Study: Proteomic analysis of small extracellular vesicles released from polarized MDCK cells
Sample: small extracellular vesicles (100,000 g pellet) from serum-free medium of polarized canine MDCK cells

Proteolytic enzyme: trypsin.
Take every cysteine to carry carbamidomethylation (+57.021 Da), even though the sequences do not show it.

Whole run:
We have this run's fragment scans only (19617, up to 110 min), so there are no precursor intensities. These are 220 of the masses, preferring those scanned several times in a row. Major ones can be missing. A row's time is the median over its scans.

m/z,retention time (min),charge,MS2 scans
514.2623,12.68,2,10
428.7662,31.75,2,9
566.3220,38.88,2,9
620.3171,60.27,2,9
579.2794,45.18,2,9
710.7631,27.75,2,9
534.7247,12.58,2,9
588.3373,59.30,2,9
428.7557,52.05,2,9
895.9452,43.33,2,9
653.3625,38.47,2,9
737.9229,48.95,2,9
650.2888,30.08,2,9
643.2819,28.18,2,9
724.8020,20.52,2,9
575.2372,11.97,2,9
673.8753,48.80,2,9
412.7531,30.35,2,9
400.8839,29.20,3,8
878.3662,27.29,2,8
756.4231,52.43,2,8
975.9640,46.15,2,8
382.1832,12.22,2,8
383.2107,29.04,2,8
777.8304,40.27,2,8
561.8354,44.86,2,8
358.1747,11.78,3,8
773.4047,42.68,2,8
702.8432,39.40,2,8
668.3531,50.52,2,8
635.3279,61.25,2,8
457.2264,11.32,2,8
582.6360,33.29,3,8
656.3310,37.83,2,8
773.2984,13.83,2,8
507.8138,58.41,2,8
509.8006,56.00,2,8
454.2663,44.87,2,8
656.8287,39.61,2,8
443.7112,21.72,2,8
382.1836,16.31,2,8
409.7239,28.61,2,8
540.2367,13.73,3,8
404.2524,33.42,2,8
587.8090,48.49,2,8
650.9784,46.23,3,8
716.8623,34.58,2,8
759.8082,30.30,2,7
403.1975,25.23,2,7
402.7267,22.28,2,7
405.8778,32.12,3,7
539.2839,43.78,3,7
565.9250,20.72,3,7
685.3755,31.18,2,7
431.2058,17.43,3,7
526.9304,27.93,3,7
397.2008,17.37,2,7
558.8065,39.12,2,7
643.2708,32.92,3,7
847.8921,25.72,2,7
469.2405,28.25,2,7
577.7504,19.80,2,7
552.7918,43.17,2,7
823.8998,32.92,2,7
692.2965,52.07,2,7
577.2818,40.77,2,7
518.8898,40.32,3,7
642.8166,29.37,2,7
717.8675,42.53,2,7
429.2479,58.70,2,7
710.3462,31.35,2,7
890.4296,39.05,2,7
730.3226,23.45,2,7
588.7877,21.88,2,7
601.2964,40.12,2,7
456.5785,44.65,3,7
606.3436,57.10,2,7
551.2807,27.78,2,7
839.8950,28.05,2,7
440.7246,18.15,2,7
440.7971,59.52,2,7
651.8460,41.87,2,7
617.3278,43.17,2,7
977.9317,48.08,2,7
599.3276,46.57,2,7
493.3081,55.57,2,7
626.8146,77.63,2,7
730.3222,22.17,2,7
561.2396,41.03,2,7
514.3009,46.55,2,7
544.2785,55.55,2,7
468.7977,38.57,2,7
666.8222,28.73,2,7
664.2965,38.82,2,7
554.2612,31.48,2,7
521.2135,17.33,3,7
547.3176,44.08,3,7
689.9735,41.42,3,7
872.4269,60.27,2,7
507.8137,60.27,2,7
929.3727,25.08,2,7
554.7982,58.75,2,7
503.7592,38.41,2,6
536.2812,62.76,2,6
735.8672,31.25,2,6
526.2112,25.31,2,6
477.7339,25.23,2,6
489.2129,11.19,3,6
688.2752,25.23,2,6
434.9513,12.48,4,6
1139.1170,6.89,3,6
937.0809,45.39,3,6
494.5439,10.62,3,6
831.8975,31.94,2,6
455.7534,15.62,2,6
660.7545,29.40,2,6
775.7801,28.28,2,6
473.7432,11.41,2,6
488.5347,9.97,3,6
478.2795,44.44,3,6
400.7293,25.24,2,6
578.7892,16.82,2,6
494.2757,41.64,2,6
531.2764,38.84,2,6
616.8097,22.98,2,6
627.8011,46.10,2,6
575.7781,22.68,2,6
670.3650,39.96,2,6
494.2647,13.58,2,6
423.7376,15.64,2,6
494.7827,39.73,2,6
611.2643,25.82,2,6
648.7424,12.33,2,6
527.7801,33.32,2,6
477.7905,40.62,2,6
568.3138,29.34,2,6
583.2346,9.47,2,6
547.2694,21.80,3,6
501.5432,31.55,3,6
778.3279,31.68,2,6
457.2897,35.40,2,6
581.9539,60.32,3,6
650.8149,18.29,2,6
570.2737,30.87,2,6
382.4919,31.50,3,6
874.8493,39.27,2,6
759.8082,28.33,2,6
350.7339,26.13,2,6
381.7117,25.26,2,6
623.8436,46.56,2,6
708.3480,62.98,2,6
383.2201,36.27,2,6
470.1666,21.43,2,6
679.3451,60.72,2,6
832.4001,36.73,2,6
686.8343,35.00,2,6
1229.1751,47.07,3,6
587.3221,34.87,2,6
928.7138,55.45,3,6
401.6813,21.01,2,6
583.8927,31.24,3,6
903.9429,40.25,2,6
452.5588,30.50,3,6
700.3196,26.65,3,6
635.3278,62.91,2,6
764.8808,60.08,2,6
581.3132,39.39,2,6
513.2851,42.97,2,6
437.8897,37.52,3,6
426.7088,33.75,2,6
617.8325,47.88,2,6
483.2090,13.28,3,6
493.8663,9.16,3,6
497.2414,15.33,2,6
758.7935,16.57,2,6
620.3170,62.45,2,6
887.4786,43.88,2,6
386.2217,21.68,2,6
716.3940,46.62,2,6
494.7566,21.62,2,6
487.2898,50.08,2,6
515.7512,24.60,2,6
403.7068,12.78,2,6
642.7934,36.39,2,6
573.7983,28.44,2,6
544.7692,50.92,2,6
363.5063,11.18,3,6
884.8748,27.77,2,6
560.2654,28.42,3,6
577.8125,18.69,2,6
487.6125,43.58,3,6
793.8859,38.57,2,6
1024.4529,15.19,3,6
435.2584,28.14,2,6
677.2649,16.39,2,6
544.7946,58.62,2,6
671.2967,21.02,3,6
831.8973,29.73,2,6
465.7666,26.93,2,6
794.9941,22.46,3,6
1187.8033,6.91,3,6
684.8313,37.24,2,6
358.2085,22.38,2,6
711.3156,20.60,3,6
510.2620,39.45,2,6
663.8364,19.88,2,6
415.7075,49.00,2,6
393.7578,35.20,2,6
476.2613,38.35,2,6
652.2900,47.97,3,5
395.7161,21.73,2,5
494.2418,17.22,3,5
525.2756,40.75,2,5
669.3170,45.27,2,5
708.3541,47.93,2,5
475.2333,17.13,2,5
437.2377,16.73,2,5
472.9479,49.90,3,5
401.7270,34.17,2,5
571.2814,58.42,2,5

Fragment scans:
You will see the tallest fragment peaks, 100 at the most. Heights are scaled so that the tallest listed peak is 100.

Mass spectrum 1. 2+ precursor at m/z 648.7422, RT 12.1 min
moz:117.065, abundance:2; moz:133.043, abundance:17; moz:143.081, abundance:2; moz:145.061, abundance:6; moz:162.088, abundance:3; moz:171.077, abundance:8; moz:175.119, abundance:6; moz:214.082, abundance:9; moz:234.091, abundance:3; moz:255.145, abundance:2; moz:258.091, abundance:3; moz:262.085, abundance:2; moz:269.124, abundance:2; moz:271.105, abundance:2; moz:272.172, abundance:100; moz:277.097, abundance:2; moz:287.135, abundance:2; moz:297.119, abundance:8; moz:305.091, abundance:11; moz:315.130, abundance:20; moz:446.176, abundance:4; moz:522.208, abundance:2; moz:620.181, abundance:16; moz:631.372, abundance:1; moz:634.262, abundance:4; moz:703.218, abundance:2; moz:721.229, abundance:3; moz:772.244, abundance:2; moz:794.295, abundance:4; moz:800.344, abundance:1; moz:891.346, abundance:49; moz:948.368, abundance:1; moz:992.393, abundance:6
Sequence: SGCTPCSCDPR
Confidence: 99%
Ion assignments:
y1	175.12
y2	272.17
y5	634.26
y6	794.30
y7	891.35
y7^2+	446.18
y8	992.39
b2	145.06
b3	305.09
y2-NH3	255.15
a2	117.07
a3	277.10
int CT-CO	234.09
int PC	258.09
int CT	262.09
int PCSCD	620.18
imm(C(cam))	133.04

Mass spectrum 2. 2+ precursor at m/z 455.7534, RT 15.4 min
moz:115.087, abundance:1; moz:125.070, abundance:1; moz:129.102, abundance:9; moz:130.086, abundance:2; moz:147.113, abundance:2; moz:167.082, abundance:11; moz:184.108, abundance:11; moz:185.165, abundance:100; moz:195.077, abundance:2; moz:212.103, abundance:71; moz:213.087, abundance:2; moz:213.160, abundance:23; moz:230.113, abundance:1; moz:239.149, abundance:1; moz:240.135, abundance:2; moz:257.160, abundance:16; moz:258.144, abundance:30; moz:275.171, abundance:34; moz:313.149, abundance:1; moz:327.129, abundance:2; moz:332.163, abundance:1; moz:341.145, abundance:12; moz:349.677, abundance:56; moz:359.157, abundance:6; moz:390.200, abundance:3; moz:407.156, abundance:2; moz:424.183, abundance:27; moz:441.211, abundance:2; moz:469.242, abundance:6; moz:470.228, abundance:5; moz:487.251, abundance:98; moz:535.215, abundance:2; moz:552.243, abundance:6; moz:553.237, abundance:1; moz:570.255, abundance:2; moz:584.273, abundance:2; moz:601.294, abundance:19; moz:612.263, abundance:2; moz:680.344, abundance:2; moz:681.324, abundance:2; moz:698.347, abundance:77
Sequence: LVPNPDQK
Confidence: 99%
Ion assignments:
y1	147.11
y2	275.17
y3	390.20
y4	487.25
y5	601.29
y6	698.35
y6^2+	349.68
b2	213.16
y1-H2O	129.10
y1-NH3	130.09
y2-H2O	257.16
y2-NH3	258.14
y4-H2O	469.24
y4-NH3	470.23
y5-NH3	584.27
y6-NH3	681.32
a2	185.17
int PN-CO	184.11
int PN	212.10
int PD	213.09
int NPD	327.13
int PDQ	341.15
int PNPD	424.18
int PNPDQ	552.24

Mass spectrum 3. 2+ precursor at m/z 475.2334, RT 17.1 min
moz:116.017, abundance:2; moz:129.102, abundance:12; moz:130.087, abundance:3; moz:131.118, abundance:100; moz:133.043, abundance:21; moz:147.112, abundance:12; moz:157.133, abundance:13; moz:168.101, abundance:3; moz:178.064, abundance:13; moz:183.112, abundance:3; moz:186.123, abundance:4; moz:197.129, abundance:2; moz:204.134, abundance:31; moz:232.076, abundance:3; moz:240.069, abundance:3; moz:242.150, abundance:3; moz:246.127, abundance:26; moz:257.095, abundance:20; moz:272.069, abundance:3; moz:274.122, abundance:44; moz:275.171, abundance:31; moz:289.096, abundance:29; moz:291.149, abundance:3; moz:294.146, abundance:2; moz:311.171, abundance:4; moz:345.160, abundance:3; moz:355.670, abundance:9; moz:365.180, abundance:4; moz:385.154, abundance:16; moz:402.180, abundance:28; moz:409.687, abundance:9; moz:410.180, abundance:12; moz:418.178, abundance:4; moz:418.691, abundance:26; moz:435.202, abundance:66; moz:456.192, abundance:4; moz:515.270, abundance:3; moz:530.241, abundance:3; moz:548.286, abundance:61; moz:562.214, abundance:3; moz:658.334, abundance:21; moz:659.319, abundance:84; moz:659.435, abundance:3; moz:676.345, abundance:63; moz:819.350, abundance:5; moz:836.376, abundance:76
Sequence: LCQLCAGK
Confidence: 99%
Ion assignments:
y1	147.11
y2	204.13
y3	275.17
y4	435.20
y5	548.29
y6	676.35
y7	836.38
y7^2+	418.69
b2	274.12
b3	402.18
b4	515.27
y1-H2O	129.10
y1-NH3	130.09
y2-H2O	186.12
y4-NH3	418.18
y6-NH3	659.32
y7-NH3	819.35
y7-NH3^2+	410.18
b3-NH3	385.15
a2	246.13
int CA	232.08
int QL	242.15
int CQ	289.10
int LCA	345.16
int CQLC	562.21
imm(C(cam))	133.04

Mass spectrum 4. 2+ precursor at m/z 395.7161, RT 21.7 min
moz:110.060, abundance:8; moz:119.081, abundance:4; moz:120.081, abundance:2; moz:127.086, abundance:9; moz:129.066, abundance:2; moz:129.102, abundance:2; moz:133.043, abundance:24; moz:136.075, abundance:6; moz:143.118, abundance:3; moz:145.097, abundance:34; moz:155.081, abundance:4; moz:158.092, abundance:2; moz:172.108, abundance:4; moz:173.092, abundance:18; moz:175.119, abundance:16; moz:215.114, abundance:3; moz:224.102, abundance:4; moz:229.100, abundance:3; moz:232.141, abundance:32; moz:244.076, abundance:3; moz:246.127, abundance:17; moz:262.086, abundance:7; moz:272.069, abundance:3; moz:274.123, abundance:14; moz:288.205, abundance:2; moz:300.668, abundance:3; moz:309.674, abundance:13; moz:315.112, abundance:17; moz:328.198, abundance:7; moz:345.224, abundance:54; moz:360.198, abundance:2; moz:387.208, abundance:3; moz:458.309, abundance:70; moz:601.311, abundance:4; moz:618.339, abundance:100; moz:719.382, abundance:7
Sequence: ATCLLGR
Confidence: 99%
Ion assignments:
y1	175.12
y2	232.14
y3	345.22
y4	458.31
y5	618.34
y5^2+	309.67
y6	719.38
y6^2+	360.20
b2	173.09
y1-NH3	158.09
y2-NH3	215.11
y3-NH3	328.20
y5-NH3	601.31
b2-H2O	155.08
b3-H2O	315.11
a2	145.10
int TC-H2O	244.08
int CL-CO	246.13
int TC	262.09
int CL	274.12
int CLL	387.21
imm(C(cam))	133.04

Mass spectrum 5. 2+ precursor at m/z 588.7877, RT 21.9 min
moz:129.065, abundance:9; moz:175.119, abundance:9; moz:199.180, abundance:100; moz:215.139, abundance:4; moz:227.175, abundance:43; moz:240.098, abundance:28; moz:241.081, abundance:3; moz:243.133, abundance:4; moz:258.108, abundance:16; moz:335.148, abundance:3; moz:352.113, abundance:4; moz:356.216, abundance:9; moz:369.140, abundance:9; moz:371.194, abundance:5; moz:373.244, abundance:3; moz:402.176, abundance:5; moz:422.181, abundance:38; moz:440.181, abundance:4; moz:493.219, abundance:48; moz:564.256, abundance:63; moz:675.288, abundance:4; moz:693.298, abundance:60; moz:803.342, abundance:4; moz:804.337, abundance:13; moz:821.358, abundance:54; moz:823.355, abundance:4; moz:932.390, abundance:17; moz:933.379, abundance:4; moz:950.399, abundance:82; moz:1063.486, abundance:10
Sequence: LLEQEAASCR
Confidence: 99%
Ion assignments:
y1	175.12
y2	335.15
y3	422.18
y4	493.22
y5	564.26
y6	693.30
y7	821.36
y8	950.40
y9	1063.49
b2	227.18
b3	356.22
y6-H2O	675.29
y7-H2O	803.34
y7-NH3	804.34
y7-H2O^2+	402.18
y8-H2O	932.39
y8-NH3	933.38
a2	199.18
int LE-CO	215.14
int EQ-H2O	240.10
int LE	243.13
int EQ	258.11
int LEQ	371.19

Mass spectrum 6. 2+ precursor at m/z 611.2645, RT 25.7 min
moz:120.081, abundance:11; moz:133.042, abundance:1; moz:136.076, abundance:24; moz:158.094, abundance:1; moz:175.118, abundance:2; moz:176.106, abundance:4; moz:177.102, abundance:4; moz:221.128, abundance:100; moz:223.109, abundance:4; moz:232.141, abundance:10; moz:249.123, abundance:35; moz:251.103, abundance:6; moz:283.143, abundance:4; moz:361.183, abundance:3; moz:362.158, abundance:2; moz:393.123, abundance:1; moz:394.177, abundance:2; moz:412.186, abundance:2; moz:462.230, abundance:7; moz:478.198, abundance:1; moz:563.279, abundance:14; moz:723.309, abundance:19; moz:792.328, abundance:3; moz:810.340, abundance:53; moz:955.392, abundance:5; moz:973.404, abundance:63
Sequence: TFYSCTTEGR
Confidence: 99%
Ion assignments:
y1	175.12
y2	232.14
y3	361.18
y4	462.23
y5	563.28
y6	723.31
y6^2+	362.16
y7	810.34
y8	973.40
b2	249.12
b3	412.19
y1-NH3	158.09
y7-H2O	792.33
y8-H2O	955.39
y8-H2O^2+	478.20
b3-H2O	394.18
a2	221.13
int YS-CO	223.11
int YS	251.10
imm(F)	120.08
imm(C(cam))	133.04
imm(Y)	136.08

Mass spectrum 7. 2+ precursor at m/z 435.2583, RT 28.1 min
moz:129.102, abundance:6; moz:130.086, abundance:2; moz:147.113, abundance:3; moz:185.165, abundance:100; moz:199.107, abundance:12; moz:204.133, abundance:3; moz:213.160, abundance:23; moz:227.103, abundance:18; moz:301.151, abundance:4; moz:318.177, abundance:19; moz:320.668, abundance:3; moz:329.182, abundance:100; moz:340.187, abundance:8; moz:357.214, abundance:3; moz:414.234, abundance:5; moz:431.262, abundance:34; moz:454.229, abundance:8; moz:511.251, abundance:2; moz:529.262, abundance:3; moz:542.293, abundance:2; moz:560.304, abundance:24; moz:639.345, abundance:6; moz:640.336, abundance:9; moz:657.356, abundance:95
Sequence: VIPELNGK
Confidence: 99%
Ion assignments:
y1	147.11
y2	204.13
y3	318.18
y4	431.26
y5	560.30
y6	657.36
y6^2+	329.18
b2	213.16
y1-H2O	129.10
y1-NH3	130.09
y3-NH3	301.15
y4-NH3	414.23
y5-H2O	542.29
y6-H2O	639.35
y6-NH3	640.34
y6-NH3^2+	320.67
a2	185.17
int PE-CO	199.11
int PE	227.10
int IPE	340.19
int PELN	454.23
int PELNG	511.25

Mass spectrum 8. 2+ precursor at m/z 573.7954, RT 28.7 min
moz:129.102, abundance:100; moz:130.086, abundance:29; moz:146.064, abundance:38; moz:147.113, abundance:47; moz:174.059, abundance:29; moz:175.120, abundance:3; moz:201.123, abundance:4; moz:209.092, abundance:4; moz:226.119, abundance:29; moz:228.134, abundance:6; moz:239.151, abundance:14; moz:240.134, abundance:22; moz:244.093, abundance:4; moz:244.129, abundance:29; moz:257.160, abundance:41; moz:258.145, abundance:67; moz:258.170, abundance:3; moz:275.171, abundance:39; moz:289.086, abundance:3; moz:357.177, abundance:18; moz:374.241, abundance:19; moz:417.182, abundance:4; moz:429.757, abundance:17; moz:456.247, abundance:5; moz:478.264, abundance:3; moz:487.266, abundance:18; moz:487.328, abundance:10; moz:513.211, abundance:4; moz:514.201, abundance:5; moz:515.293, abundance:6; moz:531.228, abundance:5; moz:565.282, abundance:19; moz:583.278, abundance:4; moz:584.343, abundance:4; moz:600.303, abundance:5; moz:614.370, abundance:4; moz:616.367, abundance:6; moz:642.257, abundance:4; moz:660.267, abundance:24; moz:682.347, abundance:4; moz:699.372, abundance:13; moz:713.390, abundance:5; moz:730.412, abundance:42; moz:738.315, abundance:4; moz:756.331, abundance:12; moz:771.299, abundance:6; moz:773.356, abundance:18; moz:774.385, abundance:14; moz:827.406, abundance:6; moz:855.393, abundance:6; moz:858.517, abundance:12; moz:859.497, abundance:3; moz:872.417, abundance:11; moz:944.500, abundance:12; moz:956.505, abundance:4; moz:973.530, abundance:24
Sequence: [+42.0106]-MDKNELVQK
Confidence: 99%
Ion assignments:
y1	147.11
y2	275.17
y3	374.24
y4	487.33
y5	616.37
y6	730.41
y7	858.52
y7^2+	429.76
y8	973.53
y8^2+	487.27
b1	174.06
b2	289.09
b3	417.18
b4	531.23
b5	660.27
b6	773.36
b7	872.42
y1-H2O	129.10
y1-NH3	130.09
y2-H2O	257.16
y2-NH3	258.15
y6-NH3	713.39
y8-NH3	956.51
y8-H2O^2+	478.26
b4-H2O	513.21
b4-NH3	514.20
b5-H2O	642.26
b6-NH3	756.33
b7-NH3	855.39
a1	146.06
precursor-NH3^2+	565.28
int VQ	228.13
int NE	244.09
int DK	244.13
int NEL	357.18
int NELV	456.25

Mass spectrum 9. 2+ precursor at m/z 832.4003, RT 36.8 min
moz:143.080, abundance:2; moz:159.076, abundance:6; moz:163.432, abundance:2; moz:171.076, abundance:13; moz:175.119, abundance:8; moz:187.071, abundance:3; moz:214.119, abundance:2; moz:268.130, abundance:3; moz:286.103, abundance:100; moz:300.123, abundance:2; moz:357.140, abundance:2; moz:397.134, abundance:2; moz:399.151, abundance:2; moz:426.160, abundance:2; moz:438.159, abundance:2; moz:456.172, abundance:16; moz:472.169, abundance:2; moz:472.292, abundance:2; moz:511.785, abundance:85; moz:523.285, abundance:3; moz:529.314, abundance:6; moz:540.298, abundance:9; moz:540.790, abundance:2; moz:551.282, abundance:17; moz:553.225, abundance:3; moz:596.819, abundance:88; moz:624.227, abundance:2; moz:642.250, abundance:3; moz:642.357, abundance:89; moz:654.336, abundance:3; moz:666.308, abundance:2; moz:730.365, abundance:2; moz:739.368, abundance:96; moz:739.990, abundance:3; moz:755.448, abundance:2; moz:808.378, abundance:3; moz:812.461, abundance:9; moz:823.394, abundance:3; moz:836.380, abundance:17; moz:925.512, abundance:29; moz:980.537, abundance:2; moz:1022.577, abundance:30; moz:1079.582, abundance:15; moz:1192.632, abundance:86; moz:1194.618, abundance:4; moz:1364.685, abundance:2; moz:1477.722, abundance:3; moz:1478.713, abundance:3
Sequence: GEP[+15.9949]GDP[+15.9949]GPP[+15.9949]GLP[+15.9949]GPSIR
Confidence: 90%
Ion assignments:
y1	175.12
y4	472.29
y5	529.31
y6	642.36
y7	755.45
y8	812.46
y9	925.51
y10	1022.58
y10^2+	511.79
y11	1079.58
y11^2+	540.30
y12	1192.63
y12^2+	596.82
y13^2+	654.34
y14	1364.69
y15	1477.72
y15^2+	739.37
b2	187.07
b3	300.12
b4	357.14
b5	472.17
y15-H2O^2+	730.37
b7-H2O	624.23
a2	159.08
precursor-H2O^2+	823.39
int P[+15.9949]G-CO	143.08
int P[+15.9949]G	171.08
int P[+15.9949]GP	268.13
int P[+15.9949]GD	286.10
int P[+15.9949]GDP[+15.9949]	399.15
int P[+15.9949]GDP[+15.9949]G	456.17
int P[+15.9949]GPP[+15.9949]GL	551.28
int P[+15.9949]GDP[+15.9949]GP	553.23
y15 isotope	1478.71

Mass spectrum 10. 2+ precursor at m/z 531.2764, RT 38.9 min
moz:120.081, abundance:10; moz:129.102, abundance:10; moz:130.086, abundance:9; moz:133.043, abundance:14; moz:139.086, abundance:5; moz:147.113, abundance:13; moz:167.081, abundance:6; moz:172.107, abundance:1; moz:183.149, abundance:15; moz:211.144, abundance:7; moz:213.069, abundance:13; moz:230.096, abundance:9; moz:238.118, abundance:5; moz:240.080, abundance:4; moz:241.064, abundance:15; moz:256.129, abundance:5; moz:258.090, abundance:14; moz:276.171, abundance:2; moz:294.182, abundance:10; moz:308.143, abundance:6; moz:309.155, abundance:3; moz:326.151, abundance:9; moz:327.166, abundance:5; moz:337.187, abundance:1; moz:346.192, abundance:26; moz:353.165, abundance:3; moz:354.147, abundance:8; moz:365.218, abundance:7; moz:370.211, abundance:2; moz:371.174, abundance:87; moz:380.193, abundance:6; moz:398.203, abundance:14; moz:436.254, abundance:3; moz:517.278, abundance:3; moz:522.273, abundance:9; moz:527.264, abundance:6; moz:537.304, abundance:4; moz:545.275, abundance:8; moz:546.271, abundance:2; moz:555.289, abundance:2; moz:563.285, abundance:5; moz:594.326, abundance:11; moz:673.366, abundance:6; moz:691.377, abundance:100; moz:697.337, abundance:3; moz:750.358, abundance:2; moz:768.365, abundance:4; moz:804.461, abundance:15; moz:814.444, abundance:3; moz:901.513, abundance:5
Sequence: CPLPGTAAFK
Confidence: 99%
Ion assignments:
y1	147.11
y2	294.18
y3	365.22
y4	436.25
y5	537.30
y6	594.33
y7	691.38
y7^2+	346.19
y8	804.46
y9	901.51
b2	258.09
b3	371.17
b7	697.34
b8	768.37
y1-H2O	129.10
y1-NH3	130.09
y2-H2O	276.17
y7-H2O	673.37
y7-H2O^2+	337.19
b2-H2O	240.08
b3-H2O	353.17
b8-H2O	750.36
a1	133.04
a2	230.10
precursor-H2O^2+	522.27
int PL-CO	183.15
int PL	211.14
int PGT-H2O	238.12
int PGT	256.13
int PGTA	327.17
int PGTAA	398.20
int PGTAAF	545.28
imm(F)	120.08

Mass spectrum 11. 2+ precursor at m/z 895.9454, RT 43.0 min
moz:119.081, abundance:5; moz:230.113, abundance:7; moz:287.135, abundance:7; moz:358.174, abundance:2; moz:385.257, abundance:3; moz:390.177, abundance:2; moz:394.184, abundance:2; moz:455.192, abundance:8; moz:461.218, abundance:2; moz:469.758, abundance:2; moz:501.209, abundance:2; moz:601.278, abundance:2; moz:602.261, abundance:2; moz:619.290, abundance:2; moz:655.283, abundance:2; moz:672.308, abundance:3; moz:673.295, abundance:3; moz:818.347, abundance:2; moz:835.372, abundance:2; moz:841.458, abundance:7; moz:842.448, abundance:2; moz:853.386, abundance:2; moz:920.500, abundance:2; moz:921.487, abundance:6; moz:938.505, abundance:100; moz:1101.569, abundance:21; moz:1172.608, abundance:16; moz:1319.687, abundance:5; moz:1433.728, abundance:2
Sequence: TQGANFAYPPGSSQPIR
Confidence: 99%
Ion assignments:
y3	385.26
y8	841.46
y9	938.51
y9^2+	469.76
y10	1101.57
y11	1172.61
y12	1319.69
y13	1433.73
b2	230.11
b3	287.14
b4	358.17
b6	619.29
b8	853.39
y9-H2O	920.50
y9-NH3	921.49
b5-NH3	455.19
b6-H2O	601.28
b6-NH3	602.26
b7-H2O	672.31
b7-NH3	673.30
b8-H2O	835.37
int GANF	390.18

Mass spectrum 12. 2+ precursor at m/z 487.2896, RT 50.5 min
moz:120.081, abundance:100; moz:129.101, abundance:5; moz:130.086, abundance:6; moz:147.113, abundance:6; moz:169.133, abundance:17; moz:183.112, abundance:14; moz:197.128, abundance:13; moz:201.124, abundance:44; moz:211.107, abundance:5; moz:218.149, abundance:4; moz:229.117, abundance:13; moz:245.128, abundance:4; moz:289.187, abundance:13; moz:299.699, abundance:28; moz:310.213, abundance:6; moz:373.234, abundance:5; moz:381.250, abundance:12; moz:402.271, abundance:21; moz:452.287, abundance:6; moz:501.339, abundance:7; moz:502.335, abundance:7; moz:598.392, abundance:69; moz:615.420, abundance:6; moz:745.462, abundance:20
Sequence: EVFPVLAAK
Confidence: 99%
Ion assignments:
y1	147.11
y2	218.15
y3	289.19
y4	402.27
y5	501.34
y6	598.39
y6^2+	299.70
y7	745.46
y7^2+	373.23
b2	229.12
y1-H2O	129.10
y1-NH3	130.09
b2-H2O	211.11
a2	201.12
int PV-CO	169.13
int PV	197.13
int FP	245.13
int PVL	310.21
int PVLA	381.25
int PVLAA	452.29
imm(F)	120.08

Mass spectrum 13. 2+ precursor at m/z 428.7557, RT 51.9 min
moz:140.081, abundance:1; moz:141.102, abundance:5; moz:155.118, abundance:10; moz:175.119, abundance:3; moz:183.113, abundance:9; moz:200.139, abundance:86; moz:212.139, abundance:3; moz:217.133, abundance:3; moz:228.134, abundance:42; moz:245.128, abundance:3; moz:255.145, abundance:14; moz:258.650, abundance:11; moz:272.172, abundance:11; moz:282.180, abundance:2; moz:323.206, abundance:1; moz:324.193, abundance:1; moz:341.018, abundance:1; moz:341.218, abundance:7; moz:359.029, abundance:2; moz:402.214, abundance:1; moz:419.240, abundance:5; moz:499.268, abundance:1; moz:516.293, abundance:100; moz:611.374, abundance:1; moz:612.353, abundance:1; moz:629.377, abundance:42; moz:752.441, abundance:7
Sequence: NIIPFPR
Confidence: 98%
Ion assignments:
y1	175.12
y2	272.17
y3	419.24
y4	516.29
y4^2+	258.65
y5	629.38
b2	228.13
b3	341.22
y2-NH3	255.15
y3-NH3	402.21
y4-NH3	499.27
y5-NH3	612.35
b3-H2O	323.21
b3-NH3	324.19
a2	200.14
int PF-CO	217.13
int PF	245.13

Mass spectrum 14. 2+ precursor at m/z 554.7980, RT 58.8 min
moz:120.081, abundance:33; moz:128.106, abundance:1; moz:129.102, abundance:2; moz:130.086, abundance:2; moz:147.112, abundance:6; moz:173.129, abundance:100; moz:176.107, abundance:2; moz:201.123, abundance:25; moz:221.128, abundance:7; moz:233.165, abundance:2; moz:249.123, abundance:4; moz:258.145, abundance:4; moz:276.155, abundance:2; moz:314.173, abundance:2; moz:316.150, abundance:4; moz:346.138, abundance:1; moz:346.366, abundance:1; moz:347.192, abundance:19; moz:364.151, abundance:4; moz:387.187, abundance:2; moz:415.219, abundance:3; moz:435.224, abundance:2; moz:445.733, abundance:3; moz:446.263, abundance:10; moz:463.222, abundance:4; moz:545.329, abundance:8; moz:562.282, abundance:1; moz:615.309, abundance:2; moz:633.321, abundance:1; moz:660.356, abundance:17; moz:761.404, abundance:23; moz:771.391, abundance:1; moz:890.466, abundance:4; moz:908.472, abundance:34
Sequence: SLFTDVVAEK
Confidence: 99%
Ion assignments:
y1	147.11
y2	276.16
y3	347.19
y4	446.26
y5	545.33
y6	660.36
y7	761.40
y8	908.47
b2	201.12
y1-H2O	129.10
y1-NH3	130.09
y2-H2O	258.15
y8-H2O	890.47
y8-H2O^2+	445.73
a2	173.13
int FT-CO	221.13
int FT	249.12
int DVV	314.17
int TDV	316.15
int FTD-H2O	346.14
int FTD	364.15
int TDVV	415.22
int FTDV	463.22
imm(F)	120.08

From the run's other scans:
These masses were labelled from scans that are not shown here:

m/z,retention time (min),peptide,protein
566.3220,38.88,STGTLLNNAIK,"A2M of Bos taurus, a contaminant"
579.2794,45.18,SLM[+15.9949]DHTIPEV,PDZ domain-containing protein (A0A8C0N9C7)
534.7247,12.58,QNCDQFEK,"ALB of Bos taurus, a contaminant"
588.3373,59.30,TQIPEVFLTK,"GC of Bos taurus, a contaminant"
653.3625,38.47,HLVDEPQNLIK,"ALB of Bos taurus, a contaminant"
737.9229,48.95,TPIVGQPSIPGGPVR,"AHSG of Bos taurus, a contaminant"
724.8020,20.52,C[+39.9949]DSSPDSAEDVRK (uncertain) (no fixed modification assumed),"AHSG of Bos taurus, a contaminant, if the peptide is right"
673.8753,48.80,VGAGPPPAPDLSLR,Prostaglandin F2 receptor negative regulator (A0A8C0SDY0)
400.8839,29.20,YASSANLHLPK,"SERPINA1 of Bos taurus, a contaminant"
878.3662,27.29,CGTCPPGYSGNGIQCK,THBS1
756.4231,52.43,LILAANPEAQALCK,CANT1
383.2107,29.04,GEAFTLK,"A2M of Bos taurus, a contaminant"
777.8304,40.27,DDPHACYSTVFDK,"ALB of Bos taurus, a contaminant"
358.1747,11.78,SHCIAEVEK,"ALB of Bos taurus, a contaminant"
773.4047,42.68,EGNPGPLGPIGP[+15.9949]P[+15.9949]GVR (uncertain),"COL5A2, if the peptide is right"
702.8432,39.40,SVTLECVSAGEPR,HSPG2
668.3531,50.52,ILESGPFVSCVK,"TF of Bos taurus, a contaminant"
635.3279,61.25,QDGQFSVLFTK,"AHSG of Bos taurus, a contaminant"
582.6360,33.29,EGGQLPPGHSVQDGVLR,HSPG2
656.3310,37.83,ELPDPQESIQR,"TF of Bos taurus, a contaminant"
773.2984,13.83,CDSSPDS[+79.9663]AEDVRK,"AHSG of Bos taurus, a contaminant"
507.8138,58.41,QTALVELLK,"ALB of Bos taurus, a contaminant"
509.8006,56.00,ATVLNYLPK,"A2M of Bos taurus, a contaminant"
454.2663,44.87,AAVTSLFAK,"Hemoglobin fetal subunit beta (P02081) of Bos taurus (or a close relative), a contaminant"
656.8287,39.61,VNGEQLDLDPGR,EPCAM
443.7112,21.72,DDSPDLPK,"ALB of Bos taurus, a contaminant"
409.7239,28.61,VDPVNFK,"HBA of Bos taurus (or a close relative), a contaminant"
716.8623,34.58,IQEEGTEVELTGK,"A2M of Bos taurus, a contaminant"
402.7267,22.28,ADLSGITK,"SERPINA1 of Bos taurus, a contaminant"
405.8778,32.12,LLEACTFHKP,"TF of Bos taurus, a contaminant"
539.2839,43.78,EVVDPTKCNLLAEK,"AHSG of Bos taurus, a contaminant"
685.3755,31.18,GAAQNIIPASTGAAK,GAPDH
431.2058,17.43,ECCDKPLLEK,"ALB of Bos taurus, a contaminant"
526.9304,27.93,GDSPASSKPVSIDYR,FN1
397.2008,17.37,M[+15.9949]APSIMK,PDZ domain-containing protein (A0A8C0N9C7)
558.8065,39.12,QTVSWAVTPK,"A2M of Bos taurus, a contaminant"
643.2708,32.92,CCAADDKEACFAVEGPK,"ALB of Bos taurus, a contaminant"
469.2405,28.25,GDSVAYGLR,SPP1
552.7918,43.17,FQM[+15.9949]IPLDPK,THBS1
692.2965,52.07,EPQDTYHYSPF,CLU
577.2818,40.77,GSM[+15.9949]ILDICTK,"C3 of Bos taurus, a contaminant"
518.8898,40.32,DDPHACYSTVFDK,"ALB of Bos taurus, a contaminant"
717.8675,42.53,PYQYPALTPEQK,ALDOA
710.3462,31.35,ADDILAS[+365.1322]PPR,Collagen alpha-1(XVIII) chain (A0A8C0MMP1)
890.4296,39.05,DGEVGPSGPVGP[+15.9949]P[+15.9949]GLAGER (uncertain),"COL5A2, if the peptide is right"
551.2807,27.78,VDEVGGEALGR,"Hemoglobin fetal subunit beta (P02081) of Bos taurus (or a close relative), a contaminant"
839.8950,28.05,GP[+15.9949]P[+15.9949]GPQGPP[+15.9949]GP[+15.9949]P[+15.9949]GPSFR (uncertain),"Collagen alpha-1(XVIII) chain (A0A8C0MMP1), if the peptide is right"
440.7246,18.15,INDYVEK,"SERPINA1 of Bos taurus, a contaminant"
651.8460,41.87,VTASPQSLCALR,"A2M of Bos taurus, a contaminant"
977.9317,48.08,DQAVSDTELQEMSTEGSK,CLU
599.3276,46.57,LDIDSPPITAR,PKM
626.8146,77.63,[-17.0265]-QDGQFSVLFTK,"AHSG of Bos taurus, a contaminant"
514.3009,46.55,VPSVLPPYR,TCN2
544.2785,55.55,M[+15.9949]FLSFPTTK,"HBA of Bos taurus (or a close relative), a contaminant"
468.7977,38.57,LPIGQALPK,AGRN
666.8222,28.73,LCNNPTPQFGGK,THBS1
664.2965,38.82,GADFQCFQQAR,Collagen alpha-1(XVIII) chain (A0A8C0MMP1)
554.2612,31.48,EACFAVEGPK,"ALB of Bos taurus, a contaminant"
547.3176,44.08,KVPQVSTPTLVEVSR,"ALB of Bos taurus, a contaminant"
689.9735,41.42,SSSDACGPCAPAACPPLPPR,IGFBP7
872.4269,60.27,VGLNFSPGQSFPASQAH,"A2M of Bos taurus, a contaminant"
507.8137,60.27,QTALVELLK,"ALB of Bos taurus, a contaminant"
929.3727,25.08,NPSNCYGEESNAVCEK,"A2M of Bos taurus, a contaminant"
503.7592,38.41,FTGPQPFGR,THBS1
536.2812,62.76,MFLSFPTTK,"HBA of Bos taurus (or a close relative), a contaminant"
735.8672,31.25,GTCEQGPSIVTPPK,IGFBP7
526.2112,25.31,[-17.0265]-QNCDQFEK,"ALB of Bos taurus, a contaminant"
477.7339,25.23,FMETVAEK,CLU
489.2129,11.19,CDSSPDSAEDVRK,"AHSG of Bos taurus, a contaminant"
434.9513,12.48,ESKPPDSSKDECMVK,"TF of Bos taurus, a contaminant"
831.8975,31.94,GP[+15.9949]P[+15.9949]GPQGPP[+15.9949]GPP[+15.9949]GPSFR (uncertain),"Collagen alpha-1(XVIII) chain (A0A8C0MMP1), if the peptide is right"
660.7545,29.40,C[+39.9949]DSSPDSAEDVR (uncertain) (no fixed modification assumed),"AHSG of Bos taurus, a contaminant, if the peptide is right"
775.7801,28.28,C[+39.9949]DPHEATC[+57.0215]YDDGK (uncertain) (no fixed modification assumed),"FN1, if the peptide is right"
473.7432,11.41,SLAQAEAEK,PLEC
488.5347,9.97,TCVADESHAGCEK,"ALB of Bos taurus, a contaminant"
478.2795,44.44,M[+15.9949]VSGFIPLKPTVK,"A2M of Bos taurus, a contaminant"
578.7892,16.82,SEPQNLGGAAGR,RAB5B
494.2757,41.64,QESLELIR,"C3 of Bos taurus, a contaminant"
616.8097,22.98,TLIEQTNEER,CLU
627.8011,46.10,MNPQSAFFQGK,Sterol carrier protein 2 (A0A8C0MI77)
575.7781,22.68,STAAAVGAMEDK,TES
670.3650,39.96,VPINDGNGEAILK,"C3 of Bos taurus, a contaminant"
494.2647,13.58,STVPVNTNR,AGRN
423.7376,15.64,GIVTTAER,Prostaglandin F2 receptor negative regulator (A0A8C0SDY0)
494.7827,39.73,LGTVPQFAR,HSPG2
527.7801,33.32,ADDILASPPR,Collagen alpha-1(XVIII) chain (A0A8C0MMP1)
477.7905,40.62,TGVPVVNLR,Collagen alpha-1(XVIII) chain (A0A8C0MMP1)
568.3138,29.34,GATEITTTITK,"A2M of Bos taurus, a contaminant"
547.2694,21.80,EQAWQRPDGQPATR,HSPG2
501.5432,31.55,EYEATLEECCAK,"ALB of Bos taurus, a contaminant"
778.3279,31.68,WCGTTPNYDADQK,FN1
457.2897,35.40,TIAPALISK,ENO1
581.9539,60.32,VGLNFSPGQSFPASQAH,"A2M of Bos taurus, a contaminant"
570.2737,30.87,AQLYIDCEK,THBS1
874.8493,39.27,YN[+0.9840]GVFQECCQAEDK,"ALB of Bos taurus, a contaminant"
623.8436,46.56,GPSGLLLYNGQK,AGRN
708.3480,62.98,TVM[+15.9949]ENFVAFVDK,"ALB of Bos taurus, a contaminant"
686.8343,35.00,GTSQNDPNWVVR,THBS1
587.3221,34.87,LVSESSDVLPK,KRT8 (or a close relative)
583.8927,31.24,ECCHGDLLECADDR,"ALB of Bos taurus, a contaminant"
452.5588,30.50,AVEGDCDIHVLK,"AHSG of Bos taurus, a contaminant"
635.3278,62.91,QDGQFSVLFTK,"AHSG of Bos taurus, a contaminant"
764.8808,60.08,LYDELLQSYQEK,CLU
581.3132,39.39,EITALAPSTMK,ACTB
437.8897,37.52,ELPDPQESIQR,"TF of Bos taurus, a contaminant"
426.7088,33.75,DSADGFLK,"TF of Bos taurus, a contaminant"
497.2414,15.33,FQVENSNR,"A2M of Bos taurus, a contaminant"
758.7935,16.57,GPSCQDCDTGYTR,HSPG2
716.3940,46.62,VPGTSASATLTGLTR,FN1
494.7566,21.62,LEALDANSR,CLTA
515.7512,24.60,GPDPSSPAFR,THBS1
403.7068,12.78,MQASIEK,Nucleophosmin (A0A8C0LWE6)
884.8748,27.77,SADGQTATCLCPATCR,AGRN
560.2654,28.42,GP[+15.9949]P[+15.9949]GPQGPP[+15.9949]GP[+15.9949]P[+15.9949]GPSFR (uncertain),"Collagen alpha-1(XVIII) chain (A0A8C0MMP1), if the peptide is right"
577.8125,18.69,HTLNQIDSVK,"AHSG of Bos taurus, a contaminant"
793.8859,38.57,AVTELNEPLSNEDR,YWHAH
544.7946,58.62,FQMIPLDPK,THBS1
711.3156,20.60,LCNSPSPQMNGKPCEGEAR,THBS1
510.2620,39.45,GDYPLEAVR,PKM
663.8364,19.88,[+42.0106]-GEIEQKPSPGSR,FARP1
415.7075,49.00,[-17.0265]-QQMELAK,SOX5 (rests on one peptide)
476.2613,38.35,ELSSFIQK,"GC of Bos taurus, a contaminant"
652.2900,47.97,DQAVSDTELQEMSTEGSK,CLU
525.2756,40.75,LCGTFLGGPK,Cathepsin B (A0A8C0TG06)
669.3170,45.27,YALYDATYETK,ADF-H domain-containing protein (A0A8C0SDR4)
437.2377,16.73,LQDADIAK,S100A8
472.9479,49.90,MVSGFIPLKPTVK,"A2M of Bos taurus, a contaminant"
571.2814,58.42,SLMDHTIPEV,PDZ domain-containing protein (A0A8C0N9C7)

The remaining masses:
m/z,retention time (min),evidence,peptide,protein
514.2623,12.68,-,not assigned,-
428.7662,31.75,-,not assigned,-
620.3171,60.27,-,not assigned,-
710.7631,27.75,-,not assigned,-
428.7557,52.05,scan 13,NIIPFPR,CLU
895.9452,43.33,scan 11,TQGANFAYPPGSSQPIR,HSPG2
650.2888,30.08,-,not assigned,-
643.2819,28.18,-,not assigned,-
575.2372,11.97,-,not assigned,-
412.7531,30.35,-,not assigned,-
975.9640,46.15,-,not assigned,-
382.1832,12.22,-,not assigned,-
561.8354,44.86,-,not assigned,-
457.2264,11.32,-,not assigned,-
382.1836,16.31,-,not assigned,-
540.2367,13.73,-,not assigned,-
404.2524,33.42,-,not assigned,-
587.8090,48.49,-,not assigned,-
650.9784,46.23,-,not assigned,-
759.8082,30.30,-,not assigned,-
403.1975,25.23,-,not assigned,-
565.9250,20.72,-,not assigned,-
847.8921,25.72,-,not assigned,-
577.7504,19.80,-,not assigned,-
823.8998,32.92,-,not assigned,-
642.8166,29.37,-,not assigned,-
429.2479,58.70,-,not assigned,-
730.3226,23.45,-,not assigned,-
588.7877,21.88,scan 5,LLEQEAASCR,Collagen alpha-1(XVIII) chain (A0A8C0MMP1)
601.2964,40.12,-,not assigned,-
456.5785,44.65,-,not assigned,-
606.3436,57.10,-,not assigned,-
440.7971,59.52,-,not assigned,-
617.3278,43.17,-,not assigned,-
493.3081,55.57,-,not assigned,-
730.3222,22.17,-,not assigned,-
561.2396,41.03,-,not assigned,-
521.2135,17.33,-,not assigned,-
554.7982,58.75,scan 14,SLFTDVVAEK,"A2M of Bos taurus, a contaminant"
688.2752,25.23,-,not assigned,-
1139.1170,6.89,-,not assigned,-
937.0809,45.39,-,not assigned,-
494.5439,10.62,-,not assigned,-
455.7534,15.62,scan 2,LVPNPDQK,THBS1
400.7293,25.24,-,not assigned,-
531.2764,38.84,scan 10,CPLPGTAAFK,LTBP1
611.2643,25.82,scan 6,TFYSCTTEGR,FN1
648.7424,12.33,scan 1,SGCTPCSCDPR,AGRN
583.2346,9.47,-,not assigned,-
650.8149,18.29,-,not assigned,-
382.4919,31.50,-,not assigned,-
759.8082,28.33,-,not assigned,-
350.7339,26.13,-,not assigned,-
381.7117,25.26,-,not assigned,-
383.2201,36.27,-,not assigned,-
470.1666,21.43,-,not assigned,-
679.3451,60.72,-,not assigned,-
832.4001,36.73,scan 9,GEP[+15.9949]GDP[+15.9949]GPP[+15.9949]GLP[+15.9949]GPSIR,COL4A2
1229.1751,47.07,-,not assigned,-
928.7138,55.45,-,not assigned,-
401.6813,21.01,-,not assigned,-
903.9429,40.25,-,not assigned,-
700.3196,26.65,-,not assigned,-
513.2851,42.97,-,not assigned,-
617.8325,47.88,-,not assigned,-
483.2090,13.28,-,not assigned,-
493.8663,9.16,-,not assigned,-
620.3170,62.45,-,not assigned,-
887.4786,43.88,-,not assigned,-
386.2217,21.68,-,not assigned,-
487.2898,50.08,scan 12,EVFPVLAAK,PDCD6IP
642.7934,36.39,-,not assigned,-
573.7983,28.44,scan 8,[+42.0106]-MDKNELVQK,YWHAZ
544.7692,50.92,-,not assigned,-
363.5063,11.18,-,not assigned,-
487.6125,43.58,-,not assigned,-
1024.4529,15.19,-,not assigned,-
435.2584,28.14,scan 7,VIPELNGK,GAPDH
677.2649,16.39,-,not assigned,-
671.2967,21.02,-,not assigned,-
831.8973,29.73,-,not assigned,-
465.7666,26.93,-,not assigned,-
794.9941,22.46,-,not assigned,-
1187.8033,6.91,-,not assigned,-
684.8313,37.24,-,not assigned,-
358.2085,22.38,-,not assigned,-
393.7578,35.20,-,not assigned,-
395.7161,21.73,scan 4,ATCLLGR,Follistatin (A0A8C0LS88)
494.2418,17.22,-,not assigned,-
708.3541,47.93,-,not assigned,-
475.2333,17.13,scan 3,LCQLCAGK,"TF of Bos taurus, a contaminant"
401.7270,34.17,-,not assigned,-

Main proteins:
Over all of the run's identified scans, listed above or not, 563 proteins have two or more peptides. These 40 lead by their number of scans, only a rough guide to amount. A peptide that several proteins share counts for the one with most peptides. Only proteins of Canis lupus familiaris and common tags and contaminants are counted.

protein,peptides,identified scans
"Albumin (ALB, P02769, Bos taurus), a common contaminant",51,713
"Alpha-2-macroglobulin (A2M, Q7SIH1, Bos taurus), a common contaminant",56,292
"Basement membrane-specific heparan sulfate proteoglycan core protein (HSPG2, A0A8C0M575)",60,274
"Fibronectin (FN1, Q28275)",58,252
"Clusterin (CLU, P25473)",22,182
"Alpha-2-HS-glycoprotein (AHSG, P12763, Bos taurus), a common contaminant",23,180
"Thrombospondin-1 (THBS1, A0A8I3PPU8)",32,155
"Agrin (AGRN, A0A8C0Q319)",40,152
"Serotransferrin (TF, Q29443, Bos taurus), a common contaminant",31,135
"Trypsin (P00761, Sus scrofa), a common contaminant",4,122
"Laminin subunit alpha-5 (LAMA5, A0A8C0Z4K3)",45,108
"Complement C3 (C3, Q2UVX4, Bos taurus), a common contaminant",36,95
Collagen alpha-1(XVIII) chain (A0A8C0MMP1),15,93
Prostaglandin F2 receptor negative regulator (A0A8C0SDY0),22,87
"Laminin subunit gamma-1 (LAMC1, A0A8C0M627)",32,78
"Programmed cell death 6-interacting protein (PDCD6IP, A0A8C0PIN7)",20,73
"Alpha-1-antiproteinase (SERPINA1, P34955, Bos taurus), a common contaminant",16,71
"Latent-transforming growth factor beta-binding protein 1 (LTBP1, A0A8P0SBA8)",19,62
"Ubiquitin-ribosomal protein eL40 fusion protein (UBA52, P63050)",3,59
"Disintegrin and metalloproteinase domain-containing protein 10 (ADAM10, A0A8C0TYF2)",20,58
"Keratin, type II cytoskeletal 8 (KRT8, A0A8C0TLW9)",19,57
"Heat shock cognate 71 kDa protein (LOC119873859, A0A8C0SFV4)",15,57
"Inter-alpha-trypsin inhibitor heavy chain H4 (ITIH4, Q3T052, Bos taurus), a common contaminant",14,56
"Transcobalamin-2 (TCN2, A0A8C0RQ11)",13,56
"AHNAK nucleoprotein (AHNAK, A0A8C0MJ24)",25,50
"Laminin subunit beta-1 (LAMB1, A0A8C0PGS7)",24,50
"Keratin, type II cytoskeletal 1 (KRT1, P04264, Homo sapiens), a common contaminant",17,49
"Integrin beta (ITGB1, A0A8C0Q2F0)",14,49
"Actin, cytoplasmic 1 (ACTB, O18840)",12,49
"Prelamin-A/C (LMNA, A0A8C0TCD0)",22,48
"Collagen type V alpha 2 chain (COL5A2, A0A8C0N620)",16,48
"Vitamin D-binding protein (GC, Q3MHN5, Bos taurus), a common contaminant",12,46
"Pyruvate kinase (PKM, A0A8C0YZD9)",11,43
Solute carrier family 29 member 1 (Augustine blood group) (A0A8C0S8X9),19,41
"Matrix metalloproteinase-9 (MMP9, O18733)",16,41
"Hemoglobin subunit alpha (HBA, P01966, Bos taurus), a common contaminant",7,40
"Lysyl oxidase homolog (LOXL2, A0A8I3NSB7)",16,39
"Glyceraldehyde-3-phosphate dehydrogenase (GAPDH, Q28259)",8,37
"Talin 1 (TLN1, A0A8C0SER8)",22,36
"Vimentin (VIM, A0A8C0N8E3)",14,36